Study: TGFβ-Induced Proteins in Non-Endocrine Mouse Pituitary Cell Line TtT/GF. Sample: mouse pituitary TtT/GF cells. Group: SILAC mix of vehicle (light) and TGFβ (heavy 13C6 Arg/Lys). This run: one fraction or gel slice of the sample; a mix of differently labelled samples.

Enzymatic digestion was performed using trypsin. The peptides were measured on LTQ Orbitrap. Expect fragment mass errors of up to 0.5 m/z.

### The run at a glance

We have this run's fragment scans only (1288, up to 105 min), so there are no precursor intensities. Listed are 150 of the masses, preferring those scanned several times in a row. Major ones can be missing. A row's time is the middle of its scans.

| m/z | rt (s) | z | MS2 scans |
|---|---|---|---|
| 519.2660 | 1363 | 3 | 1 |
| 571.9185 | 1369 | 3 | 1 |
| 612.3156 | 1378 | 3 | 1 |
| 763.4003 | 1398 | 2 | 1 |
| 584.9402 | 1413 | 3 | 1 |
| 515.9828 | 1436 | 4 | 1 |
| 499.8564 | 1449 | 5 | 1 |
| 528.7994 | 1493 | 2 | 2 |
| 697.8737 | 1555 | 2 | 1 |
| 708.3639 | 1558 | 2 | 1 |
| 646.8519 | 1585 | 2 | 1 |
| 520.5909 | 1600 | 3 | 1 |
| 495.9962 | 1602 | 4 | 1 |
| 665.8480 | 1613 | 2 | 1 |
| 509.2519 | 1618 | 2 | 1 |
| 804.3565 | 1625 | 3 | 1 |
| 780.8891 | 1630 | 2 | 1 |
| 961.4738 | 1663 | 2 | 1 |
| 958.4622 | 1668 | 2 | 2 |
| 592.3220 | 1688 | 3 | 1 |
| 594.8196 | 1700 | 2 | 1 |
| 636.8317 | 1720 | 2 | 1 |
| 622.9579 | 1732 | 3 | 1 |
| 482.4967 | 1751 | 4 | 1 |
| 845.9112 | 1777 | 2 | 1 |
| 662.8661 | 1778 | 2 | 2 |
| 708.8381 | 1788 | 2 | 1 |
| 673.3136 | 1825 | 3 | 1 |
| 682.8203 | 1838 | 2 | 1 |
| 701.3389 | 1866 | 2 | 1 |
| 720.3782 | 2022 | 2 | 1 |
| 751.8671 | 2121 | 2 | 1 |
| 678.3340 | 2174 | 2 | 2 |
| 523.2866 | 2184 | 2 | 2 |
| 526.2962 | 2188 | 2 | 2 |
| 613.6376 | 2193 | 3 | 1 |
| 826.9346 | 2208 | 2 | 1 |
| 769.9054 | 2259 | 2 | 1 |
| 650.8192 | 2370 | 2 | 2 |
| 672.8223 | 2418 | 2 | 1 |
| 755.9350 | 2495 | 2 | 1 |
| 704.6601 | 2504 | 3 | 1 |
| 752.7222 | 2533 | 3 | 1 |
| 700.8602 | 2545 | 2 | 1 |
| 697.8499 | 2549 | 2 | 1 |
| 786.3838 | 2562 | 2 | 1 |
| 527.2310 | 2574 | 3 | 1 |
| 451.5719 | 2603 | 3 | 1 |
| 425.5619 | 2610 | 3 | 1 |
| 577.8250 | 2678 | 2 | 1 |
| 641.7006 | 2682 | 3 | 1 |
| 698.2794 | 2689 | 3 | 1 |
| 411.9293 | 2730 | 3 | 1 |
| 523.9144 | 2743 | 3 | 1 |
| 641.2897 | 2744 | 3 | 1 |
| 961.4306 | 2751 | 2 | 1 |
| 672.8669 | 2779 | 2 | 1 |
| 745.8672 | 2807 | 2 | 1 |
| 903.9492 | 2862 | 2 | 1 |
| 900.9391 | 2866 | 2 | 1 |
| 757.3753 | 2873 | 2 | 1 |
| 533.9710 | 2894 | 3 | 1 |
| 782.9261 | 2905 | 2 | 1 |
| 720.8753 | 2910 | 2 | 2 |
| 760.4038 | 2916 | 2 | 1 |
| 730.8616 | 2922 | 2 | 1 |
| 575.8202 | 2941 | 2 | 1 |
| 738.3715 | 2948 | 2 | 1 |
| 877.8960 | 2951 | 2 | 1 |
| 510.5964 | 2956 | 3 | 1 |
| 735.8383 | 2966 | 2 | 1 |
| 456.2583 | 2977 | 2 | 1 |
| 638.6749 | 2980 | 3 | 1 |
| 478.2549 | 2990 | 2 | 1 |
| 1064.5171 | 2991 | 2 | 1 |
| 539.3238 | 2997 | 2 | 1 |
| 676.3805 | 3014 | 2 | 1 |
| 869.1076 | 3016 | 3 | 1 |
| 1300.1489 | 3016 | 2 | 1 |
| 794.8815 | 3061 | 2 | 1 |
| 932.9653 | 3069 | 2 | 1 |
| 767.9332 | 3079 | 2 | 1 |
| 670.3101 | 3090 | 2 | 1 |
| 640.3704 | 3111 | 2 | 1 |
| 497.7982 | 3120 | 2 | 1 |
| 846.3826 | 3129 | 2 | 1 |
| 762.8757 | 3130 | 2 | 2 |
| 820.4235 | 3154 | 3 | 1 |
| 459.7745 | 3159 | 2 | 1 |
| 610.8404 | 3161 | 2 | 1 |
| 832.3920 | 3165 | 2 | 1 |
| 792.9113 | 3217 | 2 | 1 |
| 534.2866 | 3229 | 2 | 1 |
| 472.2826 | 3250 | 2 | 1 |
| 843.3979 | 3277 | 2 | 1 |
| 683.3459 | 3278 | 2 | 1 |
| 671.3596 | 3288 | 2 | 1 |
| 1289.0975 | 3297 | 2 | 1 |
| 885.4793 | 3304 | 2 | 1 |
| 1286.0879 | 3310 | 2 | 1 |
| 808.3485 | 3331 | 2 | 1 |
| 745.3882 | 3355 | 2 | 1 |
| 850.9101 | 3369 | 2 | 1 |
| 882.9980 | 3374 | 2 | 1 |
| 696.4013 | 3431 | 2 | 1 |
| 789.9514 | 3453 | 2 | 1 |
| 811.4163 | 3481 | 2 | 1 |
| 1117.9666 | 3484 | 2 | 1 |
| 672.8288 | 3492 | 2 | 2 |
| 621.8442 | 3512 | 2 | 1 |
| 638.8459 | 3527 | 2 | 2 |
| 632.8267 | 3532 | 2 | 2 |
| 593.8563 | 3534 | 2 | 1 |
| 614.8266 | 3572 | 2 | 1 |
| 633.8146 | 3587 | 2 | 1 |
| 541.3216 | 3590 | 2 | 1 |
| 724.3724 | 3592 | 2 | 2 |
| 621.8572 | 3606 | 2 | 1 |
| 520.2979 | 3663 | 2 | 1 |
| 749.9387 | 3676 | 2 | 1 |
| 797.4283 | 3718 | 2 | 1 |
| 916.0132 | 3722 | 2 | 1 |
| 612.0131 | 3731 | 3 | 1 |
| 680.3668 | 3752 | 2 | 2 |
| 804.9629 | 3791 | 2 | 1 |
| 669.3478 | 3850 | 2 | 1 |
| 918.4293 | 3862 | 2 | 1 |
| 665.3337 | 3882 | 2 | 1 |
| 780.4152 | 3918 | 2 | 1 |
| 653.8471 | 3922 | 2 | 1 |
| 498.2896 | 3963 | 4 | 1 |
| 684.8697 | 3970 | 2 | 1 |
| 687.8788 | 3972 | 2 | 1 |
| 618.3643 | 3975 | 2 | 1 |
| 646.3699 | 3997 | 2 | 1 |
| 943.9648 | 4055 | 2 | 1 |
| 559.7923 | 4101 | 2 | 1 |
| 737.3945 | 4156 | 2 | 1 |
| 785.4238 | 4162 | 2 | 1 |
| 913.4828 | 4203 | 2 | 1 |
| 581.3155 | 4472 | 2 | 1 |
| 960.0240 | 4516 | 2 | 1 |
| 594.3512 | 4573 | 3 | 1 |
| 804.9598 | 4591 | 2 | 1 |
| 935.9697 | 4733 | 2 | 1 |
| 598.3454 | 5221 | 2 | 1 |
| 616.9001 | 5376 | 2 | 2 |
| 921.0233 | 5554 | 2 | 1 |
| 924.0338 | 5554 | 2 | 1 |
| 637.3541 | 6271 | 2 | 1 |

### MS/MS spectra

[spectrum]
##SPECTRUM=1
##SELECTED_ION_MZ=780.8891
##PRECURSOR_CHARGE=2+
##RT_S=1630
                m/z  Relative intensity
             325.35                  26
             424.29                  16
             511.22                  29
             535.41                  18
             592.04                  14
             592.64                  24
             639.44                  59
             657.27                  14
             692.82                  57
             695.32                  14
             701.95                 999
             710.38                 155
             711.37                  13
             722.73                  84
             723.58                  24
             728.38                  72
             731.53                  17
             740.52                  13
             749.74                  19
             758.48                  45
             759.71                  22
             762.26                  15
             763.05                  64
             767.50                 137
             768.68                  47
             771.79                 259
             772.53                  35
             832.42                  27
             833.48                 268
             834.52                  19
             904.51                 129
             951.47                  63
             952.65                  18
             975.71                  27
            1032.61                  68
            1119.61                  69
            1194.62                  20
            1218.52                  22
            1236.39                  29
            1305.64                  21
Annotated peaks: y3 +GSR[+6.0201] 325.35; y5 +PI 535.41; y9 833.48; y10 +A 904.51; y11 +A 975.71; y12 +G 1032.61; y13 +S 1119.61; y15 +GE 1305.64; y16++ +P 701.95; b9 728.38; y8-H2O 758.48; b6-H2O 511.22; b8-H2O 639.44; b9-H2O 710.38; b10-H2O 767.50; b12-H2O 951.47; b15-H2O 1218.52; p-H2O++ 771.79; b10-H2O 13C 768.68; y9 13C 834.52; b12-H2O 13C 952.65
Suggested sequence: GTPGESGAAGPSGPIGSR[+6.0201] 99%
From: Collagen alpha-2(I) chain (Col1a2, Q01149)

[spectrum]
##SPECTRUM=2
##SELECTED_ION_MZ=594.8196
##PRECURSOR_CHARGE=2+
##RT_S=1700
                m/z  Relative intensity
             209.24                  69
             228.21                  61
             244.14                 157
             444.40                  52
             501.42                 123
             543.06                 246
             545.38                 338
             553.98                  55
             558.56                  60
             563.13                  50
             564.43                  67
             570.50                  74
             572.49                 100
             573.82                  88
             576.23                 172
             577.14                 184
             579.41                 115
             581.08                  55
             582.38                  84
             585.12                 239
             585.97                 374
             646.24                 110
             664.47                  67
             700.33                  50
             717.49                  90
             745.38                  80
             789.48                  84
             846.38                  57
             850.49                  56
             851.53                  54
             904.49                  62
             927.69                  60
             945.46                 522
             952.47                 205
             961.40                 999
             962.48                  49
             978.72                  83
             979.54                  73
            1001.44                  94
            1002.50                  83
Annotated peaks: y2 +PK 244.14; y4 +TV 444.40; y7 +MDV 789.48; y8 +D 904.49; y9 +G 961.40; y10++ +K 545.38; b2 +VK 228.21; b6 646.24; b7 +V 745.38; b8 +T 846.38; b9 +V 945.46; p-H2O++ 585.97; y9 13C 962.48
Suggested sequence: VKGDMDVTVPK 99%
From: AHNAK nucleoprotein (Ahnak, E9Q616)

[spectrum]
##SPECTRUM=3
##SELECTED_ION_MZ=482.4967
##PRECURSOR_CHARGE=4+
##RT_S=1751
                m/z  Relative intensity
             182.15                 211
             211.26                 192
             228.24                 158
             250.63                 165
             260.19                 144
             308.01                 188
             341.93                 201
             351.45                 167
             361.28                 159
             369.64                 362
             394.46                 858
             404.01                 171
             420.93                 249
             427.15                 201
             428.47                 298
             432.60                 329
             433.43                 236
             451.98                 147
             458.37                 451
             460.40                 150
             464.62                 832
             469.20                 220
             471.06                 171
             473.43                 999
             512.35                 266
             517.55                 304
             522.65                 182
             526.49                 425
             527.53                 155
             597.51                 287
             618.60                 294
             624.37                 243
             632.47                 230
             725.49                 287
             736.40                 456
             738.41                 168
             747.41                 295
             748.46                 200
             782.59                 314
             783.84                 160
Annotated peaks: y2 +WR 361.28; y5 +GTL 632.47; y6 +D 747.41; y13++ 782.59; b3++ +HKP 182.15; b4++ +H 250.63; b9++ 526.49; b9+++ 351.45; b10+++ +E 394.46; b14++ 783.84
Suggested sequence: HKPHDVLSHEDGTLWR 90%
From: Nucleoporin NUP188 (Nup188, Q6ZQH8)

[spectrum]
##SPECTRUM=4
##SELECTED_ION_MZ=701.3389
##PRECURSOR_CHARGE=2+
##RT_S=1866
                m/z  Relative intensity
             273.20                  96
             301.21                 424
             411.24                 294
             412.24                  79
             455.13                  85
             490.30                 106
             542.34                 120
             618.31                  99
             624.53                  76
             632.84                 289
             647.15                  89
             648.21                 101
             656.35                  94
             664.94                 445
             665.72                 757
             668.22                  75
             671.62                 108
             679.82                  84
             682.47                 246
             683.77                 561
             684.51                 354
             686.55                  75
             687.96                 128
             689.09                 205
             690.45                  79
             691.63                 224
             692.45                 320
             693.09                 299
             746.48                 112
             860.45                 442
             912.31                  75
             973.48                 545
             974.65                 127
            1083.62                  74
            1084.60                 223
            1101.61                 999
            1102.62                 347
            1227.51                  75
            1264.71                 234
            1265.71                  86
Annotated peaks: y3 +WER 490.30; y4 +Q 618.31; y5 +Q 746.48; y6 +N 860.45; y7 +I 973.48; y8 +Q 1101.61; y9 +Y 1264.71; y9++ 632.84; b2 +HY 301.21; b4 +QI 542.34; b5 +N 656.35; b7 +QQ 912.31; b9 +WE 1227.51; y8-H2O 1083.62; y8-NH3 1084.60; b3-H2O 411.24; a2 273.20; p-H2O++ 692.45; y7 13C 974.65; y8 13C 1102.62; y9 13C 1265.71
Suggested sequence: HYQINQQWER 99%
From: Fibronectin (Fn1, P11276)

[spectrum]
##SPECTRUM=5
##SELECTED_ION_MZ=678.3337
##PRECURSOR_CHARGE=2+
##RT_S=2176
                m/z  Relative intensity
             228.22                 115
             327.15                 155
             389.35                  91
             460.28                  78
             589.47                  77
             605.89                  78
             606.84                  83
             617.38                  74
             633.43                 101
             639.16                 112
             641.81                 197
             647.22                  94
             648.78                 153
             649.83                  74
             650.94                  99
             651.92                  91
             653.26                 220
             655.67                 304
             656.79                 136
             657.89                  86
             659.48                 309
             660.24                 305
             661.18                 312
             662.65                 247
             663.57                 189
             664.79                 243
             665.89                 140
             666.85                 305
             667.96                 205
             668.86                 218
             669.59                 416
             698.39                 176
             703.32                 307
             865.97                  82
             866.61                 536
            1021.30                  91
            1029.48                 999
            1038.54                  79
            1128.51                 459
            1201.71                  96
Annotated peaks: y4 389.35; y5 +A 460.28; y6 +E 589.47; y7 +N 703.32; y8 +Y 866.61; y9 +Y 1029.48; y10 +V 1128.51; b2 +IN 228.22; b3 +V 327.15; b5 +YY 653.26; b9 1038.54; p-H2O++ 669.59
Suggested sequence: INVYYNEAAGNK 99%
From: Tubulin beta-2A chain (Tubb2a, Q7TMM9)

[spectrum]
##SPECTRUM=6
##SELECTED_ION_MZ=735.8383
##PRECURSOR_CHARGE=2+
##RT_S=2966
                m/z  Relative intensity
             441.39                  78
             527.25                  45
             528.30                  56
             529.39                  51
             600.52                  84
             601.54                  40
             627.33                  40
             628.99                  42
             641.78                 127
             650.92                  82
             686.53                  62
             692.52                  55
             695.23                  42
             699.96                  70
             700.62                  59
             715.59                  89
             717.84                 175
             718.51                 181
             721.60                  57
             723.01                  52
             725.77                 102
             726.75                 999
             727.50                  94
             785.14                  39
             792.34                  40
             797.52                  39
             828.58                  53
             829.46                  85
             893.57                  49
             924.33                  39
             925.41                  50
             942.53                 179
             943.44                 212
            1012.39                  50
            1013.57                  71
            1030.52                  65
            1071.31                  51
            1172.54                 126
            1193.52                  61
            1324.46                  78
Annotated peaks: y3 +YMK 441.39; y4 +W 627.33; y6 +SD 829.46; y7 +N 943.44; y9 +TQ 1172.54; y10++ +Q 650.92; b5 528.30; b9 1030.52; b10 +Y 1193.52; b11 +M 1324.46; y7-H2O 925.41; y8-H2O++ 527.25; y10-H2O++ 641.78; b9-H2O 1012.39; b9-NH3 1013.57; p-H2O++ 726.75
Suggested sequence: GLQTQNSDWYMK 99%
From: Ras GTPase-activating-like protein IQGAP1 (Iqgap1, Q9JKF1)

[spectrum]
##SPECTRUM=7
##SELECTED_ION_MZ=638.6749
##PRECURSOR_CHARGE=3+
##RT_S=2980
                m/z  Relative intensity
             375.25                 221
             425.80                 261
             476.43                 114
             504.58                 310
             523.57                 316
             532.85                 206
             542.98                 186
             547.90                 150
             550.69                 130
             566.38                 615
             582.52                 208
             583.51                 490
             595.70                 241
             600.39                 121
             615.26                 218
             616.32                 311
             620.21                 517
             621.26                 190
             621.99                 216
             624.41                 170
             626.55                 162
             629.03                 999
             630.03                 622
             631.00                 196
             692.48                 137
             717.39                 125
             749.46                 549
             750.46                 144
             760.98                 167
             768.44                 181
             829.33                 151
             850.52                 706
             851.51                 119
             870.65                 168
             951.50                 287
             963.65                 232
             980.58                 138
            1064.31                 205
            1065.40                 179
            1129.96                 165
Annotated peaks: y6 749.46; y6++ 375.25; y7 +T 850.52; y7++ 425.80; y8 +I 963.65; b10 951.50; b10++ 476.43; b11++ +I 532.85; b12++ +T 583.51; b17++ 870.65; y6 13C 750.46; y7 13C 851.51
Suggested sequence: AGAKPDQIGIITPYEGQR 60%
From: Regulator of nonsense transcripts 1 (Upf1, Q9EPU0), if the peptide is right

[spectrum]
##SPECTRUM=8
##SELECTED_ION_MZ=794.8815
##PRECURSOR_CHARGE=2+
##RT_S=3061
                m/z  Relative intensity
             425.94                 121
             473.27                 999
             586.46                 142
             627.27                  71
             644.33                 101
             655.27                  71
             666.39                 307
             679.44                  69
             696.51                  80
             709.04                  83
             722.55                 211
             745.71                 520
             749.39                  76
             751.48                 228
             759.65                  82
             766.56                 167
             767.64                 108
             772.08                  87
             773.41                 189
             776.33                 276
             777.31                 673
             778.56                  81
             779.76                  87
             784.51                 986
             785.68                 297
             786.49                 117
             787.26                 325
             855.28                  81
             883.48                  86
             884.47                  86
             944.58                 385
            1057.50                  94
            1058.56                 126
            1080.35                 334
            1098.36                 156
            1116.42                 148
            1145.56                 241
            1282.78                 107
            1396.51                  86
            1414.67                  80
Annotated peaks: y4 473.27; y5 +I 586.46; y7 +PT 784.51; y8 +C[+57.0215] 944.58; y9 +N 1058.56; y10 +S 1145.56; y11++ +W 666.39; b9 1116.42; b12 +GQI 1414.67; y7-H2O 766.56; b5-H2O 627.27; b6-H2O 787.26; a6 777.31; y7-H2O 13C 767.64; y7 13C 785.68
Suggested sequence: EQWSNC[+57.0215]PTIGQIR 99%
From: Cathepsin B (Ctsb, P10605)

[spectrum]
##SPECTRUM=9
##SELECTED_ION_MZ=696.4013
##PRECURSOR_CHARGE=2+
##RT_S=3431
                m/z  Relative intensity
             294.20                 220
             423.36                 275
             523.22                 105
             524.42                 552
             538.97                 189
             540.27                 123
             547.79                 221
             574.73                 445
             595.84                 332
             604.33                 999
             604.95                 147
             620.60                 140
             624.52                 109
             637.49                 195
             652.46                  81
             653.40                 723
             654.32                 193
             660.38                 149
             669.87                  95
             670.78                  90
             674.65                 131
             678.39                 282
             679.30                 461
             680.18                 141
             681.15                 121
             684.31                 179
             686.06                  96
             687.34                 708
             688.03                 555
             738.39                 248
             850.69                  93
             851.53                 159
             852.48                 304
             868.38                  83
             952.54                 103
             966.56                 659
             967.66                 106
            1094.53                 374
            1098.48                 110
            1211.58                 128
Annotated peaks: y2 +LR[+6.0201] 294.20; y3 +E 423.36; y4 +T 524.42; y5 +L 637.49; y6 +T 738.39; y7 +N 852.48; y8 +N 966.56; y9 +Q 1094.53; y9++ 547.79; y10++ +L 604.33; b5 540.27; b8 +NTL 868.38; b10 +TE 1098.48; b11 +L 1211.58; y9-H2O++ 538.97; b5-NH3 523.22; b8-NH3 851.53; b9-NH3 952.54; p-H2O++ 687.34; y8 13C 967.66
Suggested sequence: ALLQNNTLTELR[+6.0201] 99%
From: Leiomodin-1 (Lmod1, Q8BVA4)

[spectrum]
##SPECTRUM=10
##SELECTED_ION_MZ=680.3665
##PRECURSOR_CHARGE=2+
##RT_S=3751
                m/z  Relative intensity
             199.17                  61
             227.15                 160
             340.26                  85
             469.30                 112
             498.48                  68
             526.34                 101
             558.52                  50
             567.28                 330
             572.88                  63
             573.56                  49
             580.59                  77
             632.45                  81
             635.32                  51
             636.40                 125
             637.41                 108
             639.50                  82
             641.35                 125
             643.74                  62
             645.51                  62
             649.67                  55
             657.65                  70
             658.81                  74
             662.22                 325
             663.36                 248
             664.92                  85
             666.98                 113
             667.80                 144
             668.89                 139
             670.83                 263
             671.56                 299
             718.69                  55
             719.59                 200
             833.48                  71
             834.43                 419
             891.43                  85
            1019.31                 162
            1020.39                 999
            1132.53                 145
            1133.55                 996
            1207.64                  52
Annotated peaks: y4 469.30; y5 +Y 632.45; y7 +DS 834.43; y8 +W 1020.39; y9 +I 1133.55; y9++ 567.28; b2 +LI 227.15; b3 +I 340.26; b4 +W 526.34; b5 +D 641.35; b7 +SY 891.43; b10 +TTN 1207.64; y9-H2O++ 558.52; a2 199.17; a4 498.48; p-H2O++ 671.56
Suggested sequence: LIIWDSYTTNK[+6.0201] 99%
From: Guanine nucleotide-binding protein G(I)/G(S)/G(T) subunit beta-2 (Gnb2, P62880) (or a close relative)

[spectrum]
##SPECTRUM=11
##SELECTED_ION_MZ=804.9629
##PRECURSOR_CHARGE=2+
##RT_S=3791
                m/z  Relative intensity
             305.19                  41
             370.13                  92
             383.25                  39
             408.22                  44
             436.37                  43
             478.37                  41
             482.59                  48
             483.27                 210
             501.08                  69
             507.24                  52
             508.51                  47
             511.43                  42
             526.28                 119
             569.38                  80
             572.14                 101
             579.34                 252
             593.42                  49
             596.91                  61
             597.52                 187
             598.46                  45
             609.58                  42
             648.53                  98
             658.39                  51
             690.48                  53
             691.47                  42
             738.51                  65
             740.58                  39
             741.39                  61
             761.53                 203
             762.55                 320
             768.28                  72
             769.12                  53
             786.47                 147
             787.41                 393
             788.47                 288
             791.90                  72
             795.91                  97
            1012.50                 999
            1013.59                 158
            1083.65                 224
Annotated peaks: y4 436.37; y6 +PD 648.53; y7 +L 761.53; y10 +PGP 1012.50; y11 +A 1083.65; b7 526.28; b8 +A 597.52; y3-H2O 305.19; b7-H2O 508.51; b8-H2O 579.34; a8 569.38; p-H2O++ 795.91; b8 13C 598.46; y10 13C 1013.59
Suggested sequence: AAAAGALAPGPLPDLAAR[+6.0201] 90%
From: UDP-N-acetylhexosamine pyrophosphorylase-like protein 1 (Uap1l1, Q3TW96)

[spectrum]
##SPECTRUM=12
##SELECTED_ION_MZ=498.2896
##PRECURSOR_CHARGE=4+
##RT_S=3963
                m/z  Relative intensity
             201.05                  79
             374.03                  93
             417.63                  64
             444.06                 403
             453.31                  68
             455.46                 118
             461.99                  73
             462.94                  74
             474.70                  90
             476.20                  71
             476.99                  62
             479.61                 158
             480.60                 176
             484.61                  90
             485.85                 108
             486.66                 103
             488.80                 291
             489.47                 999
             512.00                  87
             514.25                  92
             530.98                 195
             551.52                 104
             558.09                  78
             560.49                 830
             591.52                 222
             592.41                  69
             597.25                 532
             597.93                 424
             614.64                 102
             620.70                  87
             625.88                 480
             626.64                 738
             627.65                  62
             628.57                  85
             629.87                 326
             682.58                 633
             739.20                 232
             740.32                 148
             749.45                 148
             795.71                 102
Annotated peaks: y8++ 512.00; y9++ +P 560.49; y9+++ 374.03; y10++ +M 625.88; y10+++ 417.63; y11++ +L 682.58; y11+++ 455.46; y12++ +I 739.20; y13++ +I 795.71; y13+++ 530.98; y16+++ +SSL 626.64; b2 +LS 201.05; b5 +SLI 514.25; y9-H2O++ 551.52
Suggested sequence: LSSLIILMPHHVEPLER[+6.0201] 90%
From: Serpin H1 (Serpinh1, P19324)

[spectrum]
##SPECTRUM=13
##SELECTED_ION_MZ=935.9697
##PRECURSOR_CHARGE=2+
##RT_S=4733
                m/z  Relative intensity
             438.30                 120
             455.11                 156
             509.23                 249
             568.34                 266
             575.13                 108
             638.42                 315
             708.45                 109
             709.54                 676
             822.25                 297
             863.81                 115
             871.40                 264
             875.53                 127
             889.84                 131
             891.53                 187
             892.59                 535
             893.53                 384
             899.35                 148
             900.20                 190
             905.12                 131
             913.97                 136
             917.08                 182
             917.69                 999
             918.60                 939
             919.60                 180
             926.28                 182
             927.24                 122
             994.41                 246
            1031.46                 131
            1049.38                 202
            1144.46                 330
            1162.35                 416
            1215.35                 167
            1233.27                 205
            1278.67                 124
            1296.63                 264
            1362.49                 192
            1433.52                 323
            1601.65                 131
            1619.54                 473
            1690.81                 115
Annotated peaks: y4 509.23; y5 +E 638.42; y6 +A 709.54; y7 +I 822.25; y9 +TA 994.41; y12 +SNT 1296.63; y16++ 900.20; b5 575.13; b10 1049.38; b11 +I 1162.35; b12 +A 1233.27; b13 +E 1362.49; b14 +A 1433.52; b15 +W 1619.54; b16 +A 1690.81; y12-H2O 1278.67; y16-H2O++ 891.53; b10-H2O 1031.46; b11-H2O 1144.46; b12-H2O 1215.35; b15-H2O 1601.65; y3 or y8-H2O++ 438.30
Suggested sequence: AVC[+57.0215]MLSNTTAIAEAWAR[+6.0201] 99%
From: Tubulin alpha-1A chain (Tuba1a, P68369) (or a close relative)

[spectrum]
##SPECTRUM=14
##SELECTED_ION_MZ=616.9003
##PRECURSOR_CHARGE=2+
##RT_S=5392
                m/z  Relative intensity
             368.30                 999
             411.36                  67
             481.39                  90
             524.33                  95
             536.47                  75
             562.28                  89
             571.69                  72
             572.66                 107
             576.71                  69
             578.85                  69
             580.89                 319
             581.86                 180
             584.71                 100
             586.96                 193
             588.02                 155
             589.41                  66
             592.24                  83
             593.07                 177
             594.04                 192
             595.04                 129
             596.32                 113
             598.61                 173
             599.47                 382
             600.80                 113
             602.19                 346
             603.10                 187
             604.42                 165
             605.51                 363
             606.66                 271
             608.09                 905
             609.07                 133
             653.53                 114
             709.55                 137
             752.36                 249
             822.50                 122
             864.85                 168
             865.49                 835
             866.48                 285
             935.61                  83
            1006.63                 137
Annotated peaks: y3 +SQK[+6.0201] 368.30; y4 +L 481.39; y6 +EV 709.55; y7 +L 822.50; y8 +L 935.61; y9 +A 1006.63; b4 411.36; b5 +L 524.33; b6 +E 653.53; b7 +V 752.36; b8 +L 865.49; y5-H2O 562.28; p-H2O++ 608.09; b8 13C 866.48
Suggested sequence: LIALLEVLSQK[+6.0201] 99%
From: Filamin-A (Flna, Q8BTM8) (or a close relative)

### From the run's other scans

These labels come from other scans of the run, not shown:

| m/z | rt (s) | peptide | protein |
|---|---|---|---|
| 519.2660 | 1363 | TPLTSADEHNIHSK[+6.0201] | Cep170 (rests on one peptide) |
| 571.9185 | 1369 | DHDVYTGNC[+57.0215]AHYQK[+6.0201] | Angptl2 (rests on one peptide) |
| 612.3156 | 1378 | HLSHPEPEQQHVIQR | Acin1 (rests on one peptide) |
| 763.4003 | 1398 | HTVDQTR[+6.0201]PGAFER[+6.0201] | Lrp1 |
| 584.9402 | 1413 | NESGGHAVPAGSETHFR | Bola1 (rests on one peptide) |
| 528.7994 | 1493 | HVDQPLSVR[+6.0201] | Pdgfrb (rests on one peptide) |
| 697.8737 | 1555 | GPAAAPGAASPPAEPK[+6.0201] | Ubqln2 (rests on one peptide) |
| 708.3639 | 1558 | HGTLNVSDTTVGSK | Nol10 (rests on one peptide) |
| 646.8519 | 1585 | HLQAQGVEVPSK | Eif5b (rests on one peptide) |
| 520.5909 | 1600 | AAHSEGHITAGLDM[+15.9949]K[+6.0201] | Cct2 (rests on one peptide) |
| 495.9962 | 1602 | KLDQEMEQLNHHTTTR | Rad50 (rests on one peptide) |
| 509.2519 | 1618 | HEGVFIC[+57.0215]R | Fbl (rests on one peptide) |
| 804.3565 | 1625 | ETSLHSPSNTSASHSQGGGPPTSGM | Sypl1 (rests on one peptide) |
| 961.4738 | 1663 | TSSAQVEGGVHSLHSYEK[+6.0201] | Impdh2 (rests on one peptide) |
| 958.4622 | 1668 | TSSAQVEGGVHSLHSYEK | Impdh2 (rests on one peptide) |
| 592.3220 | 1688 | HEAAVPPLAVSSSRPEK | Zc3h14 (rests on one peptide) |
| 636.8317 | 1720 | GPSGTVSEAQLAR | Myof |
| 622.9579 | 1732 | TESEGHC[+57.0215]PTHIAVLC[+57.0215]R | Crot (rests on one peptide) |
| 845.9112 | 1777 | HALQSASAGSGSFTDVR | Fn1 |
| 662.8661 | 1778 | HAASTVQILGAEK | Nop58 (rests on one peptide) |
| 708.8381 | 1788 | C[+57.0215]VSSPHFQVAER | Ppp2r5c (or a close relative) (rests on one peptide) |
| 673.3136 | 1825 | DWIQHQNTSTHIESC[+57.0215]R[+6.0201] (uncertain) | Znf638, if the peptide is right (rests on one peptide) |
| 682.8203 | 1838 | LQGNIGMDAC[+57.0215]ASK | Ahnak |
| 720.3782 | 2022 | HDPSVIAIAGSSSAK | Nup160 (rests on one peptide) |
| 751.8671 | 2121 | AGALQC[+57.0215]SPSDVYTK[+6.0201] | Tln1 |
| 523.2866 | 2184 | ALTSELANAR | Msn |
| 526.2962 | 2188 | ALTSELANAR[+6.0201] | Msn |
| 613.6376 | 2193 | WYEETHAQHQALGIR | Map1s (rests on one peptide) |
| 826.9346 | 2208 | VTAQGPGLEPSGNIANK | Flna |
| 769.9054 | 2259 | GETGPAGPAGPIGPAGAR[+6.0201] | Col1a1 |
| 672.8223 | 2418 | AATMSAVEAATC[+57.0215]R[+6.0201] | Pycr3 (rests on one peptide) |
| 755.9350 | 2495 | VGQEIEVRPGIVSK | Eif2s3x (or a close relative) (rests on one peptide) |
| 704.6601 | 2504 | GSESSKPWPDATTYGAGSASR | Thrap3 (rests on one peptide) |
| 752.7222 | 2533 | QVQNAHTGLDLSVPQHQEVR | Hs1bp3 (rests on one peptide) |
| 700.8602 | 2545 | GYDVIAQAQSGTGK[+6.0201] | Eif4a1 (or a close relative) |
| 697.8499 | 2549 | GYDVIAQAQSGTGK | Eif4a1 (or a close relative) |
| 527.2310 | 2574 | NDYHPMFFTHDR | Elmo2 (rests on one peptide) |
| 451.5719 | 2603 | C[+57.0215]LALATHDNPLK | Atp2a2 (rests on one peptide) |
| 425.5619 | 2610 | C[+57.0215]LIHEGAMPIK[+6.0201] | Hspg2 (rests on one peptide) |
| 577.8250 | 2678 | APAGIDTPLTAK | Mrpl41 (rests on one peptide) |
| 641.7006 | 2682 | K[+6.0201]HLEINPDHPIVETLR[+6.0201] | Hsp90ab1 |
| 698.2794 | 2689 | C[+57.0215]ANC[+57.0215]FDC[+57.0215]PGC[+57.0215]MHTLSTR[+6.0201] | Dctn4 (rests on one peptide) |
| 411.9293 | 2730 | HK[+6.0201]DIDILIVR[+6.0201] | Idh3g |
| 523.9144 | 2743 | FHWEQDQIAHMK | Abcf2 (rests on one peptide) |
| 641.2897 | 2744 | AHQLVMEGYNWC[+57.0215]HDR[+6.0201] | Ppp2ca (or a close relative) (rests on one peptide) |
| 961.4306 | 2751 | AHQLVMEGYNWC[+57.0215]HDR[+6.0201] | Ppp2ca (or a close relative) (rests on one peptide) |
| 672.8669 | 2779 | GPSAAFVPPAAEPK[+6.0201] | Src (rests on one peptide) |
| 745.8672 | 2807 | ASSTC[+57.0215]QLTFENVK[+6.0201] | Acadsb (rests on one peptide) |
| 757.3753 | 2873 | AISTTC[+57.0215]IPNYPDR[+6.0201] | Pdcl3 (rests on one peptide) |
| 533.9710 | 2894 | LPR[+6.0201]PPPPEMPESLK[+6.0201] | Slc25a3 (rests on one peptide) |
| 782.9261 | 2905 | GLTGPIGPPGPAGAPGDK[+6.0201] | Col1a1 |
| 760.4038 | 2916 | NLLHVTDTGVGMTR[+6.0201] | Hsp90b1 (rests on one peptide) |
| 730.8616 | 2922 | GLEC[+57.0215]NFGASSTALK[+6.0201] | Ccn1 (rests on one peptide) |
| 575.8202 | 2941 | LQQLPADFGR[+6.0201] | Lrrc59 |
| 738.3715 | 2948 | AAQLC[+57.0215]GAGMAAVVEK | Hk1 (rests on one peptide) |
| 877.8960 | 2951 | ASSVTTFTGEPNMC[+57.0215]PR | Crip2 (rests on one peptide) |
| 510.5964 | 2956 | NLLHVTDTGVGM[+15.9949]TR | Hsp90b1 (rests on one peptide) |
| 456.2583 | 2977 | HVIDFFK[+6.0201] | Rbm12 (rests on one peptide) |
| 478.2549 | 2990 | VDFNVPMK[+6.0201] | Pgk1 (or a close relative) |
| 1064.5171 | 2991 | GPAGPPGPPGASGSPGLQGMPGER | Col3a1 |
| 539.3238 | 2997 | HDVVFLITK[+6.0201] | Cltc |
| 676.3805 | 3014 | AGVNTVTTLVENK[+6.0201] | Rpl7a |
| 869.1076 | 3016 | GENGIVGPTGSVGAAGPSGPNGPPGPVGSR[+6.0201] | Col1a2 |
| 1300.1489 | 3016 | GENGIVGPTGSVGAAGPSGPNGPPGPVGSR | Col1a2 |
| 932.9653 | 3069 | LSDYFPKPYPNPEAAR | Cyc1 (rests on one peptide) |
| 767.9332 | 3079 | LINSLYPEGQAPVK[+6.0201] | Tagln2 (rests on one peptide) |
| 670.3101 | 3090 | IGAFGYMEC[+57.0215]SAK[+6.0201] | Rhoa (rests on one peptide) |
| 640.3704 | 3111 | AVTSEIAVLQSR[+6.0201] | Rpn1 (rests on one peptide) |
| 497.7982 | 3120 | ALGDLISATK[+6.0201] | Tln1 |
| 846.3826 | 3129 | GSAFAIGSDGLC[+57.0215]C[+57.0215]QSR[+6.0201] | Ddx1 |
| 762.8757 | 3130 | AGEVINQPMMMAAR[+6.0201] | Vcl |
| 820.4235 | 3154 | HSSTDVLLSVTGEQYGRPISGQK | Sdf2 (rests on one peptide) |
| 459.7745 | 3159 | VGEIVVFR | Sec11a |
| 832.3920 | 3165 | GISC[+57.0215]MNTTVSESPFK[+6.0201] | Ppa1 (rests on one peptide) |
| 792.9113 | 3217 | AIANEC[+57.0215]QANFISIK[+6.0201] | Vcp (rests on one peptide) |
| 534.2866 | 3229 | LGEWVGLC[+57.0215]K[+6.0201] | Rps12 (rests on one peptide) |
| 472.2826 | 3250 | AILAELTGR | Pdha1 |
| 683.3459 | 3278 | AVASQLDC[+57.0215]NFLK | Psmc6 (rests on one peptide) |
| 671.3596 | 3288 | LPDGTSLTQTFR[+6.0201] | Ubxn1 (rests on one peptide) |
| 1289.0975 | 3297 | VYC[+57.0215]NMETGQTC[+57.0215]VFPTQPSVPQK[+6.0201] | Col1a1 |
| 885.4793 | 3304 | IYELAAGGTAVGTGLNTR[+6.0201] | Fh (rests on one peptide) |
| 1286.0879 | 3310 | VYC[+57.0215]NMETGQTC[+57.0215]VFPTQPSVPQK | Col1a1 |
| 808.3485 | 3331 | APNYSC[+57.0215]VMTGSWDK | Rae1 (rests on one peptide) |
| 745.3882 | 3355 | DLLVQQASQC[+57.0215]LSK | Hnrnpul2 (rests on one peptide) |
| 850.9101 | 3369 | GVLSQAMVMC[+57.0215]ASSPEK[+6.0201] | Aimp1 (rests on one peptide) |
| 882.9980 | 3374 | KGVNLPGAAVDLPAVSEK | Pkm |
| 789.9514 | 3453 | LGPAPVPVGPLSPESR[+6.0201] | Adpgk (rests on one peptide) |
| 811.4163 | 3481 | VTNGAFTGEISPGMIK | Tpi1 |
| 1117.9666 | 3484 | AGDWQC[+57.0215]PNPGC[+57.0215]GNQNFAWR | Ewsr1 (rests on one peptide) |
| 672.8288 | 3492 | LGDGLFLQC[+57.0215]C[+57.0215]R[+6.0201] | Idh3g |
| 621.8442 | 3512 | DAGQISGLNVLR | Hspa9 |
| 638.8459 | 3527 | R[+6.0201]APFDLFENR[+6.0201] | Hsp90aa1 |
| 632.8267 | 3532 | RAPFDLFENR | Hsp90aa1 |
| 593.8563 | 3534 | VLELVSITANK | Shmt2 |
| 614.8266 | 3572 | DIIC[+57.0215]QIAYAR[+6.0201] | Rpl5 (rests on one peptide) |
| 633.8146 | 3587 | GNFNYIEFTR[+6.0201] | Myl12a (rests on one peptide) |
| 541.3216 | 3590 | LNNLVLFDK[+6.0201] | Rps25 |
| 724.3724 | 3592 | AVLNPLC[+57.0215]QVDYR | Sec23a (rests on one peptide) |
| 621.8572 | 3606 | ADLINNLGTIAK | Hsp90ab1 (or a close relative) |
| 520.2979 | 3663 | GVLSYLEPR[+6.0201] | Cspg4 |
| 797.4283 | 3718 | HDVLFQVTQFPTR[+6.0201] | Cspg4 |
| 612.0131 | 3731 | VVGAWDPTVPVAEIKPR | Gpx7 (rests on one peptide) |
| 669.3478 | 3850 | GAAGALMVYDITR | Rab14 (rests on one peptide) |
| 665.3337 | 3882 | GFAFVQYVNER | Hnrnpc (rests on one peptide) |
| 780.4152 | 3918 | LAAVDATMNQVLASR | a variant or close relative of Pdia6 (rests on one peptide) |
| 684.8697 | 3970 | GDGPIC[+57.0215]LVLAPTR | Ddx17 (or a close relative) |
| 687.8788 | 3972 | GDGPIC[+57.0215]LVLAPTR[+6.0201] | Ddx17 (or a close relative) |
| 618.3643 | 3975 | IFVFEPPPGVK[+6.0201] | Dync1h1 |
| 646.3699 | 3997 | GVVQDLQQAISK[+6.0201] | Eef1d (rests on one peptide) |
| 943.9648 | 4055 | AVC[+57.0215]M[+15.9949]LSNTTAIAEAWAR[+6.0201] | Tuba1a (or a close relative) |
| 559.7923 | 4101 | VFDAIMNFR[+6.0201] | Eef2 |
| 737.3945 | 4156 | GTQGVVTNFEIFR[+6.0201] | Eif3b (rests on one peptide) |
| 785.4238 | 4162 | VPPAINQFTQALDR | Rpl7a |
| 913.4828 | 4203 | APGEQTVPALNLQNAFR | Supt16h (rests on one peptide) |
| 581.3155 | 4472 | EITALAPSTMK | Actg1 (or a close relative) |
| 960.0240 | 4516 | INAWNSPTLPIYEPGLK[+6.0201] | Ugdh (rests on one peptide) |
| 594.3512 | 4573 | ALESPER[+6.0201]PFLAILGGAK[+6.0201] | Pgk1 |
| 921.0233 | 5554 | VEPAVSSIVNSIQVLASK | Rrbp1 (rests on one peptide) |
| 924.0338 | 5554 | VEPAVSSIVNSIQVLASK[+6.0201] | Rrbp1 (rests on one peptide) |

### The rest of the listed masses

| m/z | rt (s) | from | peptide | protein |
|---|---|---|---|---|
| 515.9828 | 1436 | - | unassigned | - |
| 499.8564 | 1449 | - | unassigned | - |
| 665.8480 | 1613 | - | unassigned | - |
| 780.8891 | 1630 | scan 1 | GTPGESGAAGPSGPIGSR[+6.0201] | Col1a2 |
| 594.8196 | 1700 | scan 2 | VKGDMDVTVPK | Ahnak |
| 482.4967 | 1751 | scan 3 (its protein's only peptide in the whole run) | HKPHDVLSHEDGTLWR | Nup188 (rests on one peptide) |
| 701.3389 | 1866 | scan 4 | HYQINQQWER | Fn1 |
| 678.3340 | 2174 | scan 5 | INVYYNEAAGNK | Tubb2a |
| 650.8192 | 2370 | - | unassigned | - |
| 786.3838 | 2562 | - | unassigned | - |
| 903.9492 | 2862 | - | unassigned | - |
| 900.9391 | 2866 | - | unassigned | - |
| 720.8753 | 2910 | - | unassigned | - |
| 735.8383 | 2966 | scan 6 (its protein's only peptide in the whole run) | GLQTQNSDWYMK | Iqgap1 (rests on one peptide) |
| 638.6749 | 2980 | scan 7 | AGAKPDQIGIITPYEGQR (uncertain) | Upf1, if the peptide is right |
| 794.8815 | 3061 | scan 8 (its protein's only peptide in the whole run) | EQWSNC[+57.0215]PTIGQIR | Ctsb (rests on one peptide) |
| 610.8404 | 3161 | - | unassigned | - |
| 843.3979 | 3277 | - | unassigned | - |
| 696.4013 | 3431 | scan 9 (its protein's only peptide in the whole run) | ALLQNNTLTELR[+6.0201] | Lmod1 (rests on one peptide) |
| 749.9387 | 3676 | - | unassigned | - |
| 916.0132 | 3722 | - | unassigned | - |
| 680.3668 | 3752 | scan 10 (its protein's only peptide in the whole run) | LIIWDSYTTNK[+6.0201] | Gnb2 (or a close relative) (rests on one peptide) |
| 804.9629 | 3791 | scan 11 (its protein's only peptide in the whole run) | AAAAGALAPGPLPDLAAR[+6.0201] | Uap1l1 (rests on one peptide) |
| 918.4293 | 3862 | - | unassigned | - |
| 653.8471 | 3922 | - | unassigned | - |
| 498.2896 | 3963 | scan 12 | LSSLIILMPHHVEPLER[+6.0201] | Serpinh1 |
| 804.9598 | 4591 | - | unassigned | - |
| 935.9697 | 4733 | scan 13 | AVC[+57.0215]MLSNTTAIAEAWAR[+6.0201] | Tuba1a (or a close relative) |
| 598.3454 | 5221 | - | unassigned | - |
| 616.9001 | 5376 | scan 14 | LIALLEVLSQK[+6.0201] | Flna (or a close relative) |
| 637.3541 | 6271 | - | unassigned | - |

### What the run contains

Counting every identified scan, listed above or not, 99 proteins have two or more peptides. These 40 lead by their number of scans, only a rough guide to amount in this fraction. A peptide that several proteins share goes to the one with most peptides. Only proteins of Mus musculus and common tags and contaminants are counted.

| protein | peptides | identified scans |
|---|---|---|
| Collagen alpha-1(I) chain (Col1a1, P11087) | 12 | 33 |
| Actin, cytoplasmic 2 (Actg1, P63260) (or a close relative) | 2 | 29 |
| Collagen alpha-2(I) chain (Col1a2, Q01149) | 13 | 25 |
| Filamin-B (Flnb, Q80X90) | 9 | 17 |
| Plectin (Plec, Q9QXS1) | 10 | 15 |
| Talin-1 (Tln1, P26039) | 8 | 15 |
| AHNAK nucleoprotein (Ahnak, E9Q616) | 8 | 14 |
| Fibronectin (Fn1, P11276) | 7 | 12 |
| Vinculin (Vcl, Q64727) | 6 | 12 |
| Phosphoglycerate kinase 1 (Pgk1, P09411) | 3 | 11 |
| Filamin-A (Flna, Q8BTM8) | 7 | 10 |
| Heat shock protein HSP 90-beta (Hsp90ab1, P11499) | 3 | 10 |
| Filamin-C (Flnc, Q8VHX6) | 7 | 9 |
| Delta-1-pyrroline-5-carboxylate synthase (Aldh18a1, Q9Z110) | 5 | 8 |
| Moesin (Msn, P26041) | 3 | 8 |
| Prolow-density lipoprotein receptor-related protein 1 (Lrp1, Q91ZX7) | 4 | 7 |
| ATP synthase F(1) complex catalytic subunit beta, mitochondrial (Atp5f1b, P56480) | 4 | 7 |
| Peroxiredoxin-1 (Prdx1, P35700) | 3 | 7 |
| Tubulin alpha-1A chain (Tuba1a, P68369) (or a close relative) | 2 | 7 |
| Collagen alpha-1(III) chain (Col3a1, P08121) | 4 | 6 |
| Far upstream element-binding protein 2 (Khsrp, Q3U0V1) | 4 | 6 |
| Heat shock protein HSP 90-alpha (Hsp90aa1, P07901) | 3 | 6 |
| Elongation factor 2 (Eef2, P58252) | 3 | 6 |
| ATP-dependent 6-phosphofructokinase, liver type (Pfkl, P12382) | 3 | 6 |
| Mitochondrial 10-formyltetrahydrofolate dehydrogenase (Aldh1l2, Q8K009) | 3 | 6 |
| Glyceraldehyde-3-phosphate dehydrogenase (Gapdh, P16858) | 2 | 6 |
| Profilin-1 (Pfn1, P62962) | 2 | 6 |
| Chondroitin sulfate proteoglycan 4 (Cspg4, Q8VHY0) | 4 | 5 |
| Small ribosomal subunit protein eS25 (Rps25, P62852) | 3 | 5 |
| Alpha-actinin-1 (Actn1, Q7TPR4) | 3 | 5 |
| Fatty acid synthase (Fasn, P19096) | 3 | 5 |
| Triosephosphate isomerase (Tpi1, P17751) | 2 | 5 |
| Polypyrimidine tract-binding protein 1 (Ptbp1, P17225) | 2 | 5 |
| Albumin (ALB, P02769, Bos taurus), a common contaminant | 2 | 5 |
| Laminin subunit alpha-5 (Lama5, Q61001) | 4 | 4 |
| Stress-70 protein, mitochondrial (Hspa9, P38647) | 3 | 4 |
| Myoferlin (Myof, Q69ZN7) | 3 | 4 |
| Clathrin heavy chain 1 (Cltc, Q68FD5) | 3 | 4 |
| Lamin-B1 (Lmnb1, P14733) | 2 | 4 |
| Eukaryotic initiation factor 4A-I (Eif4a1, P60843) | 2 | 4 |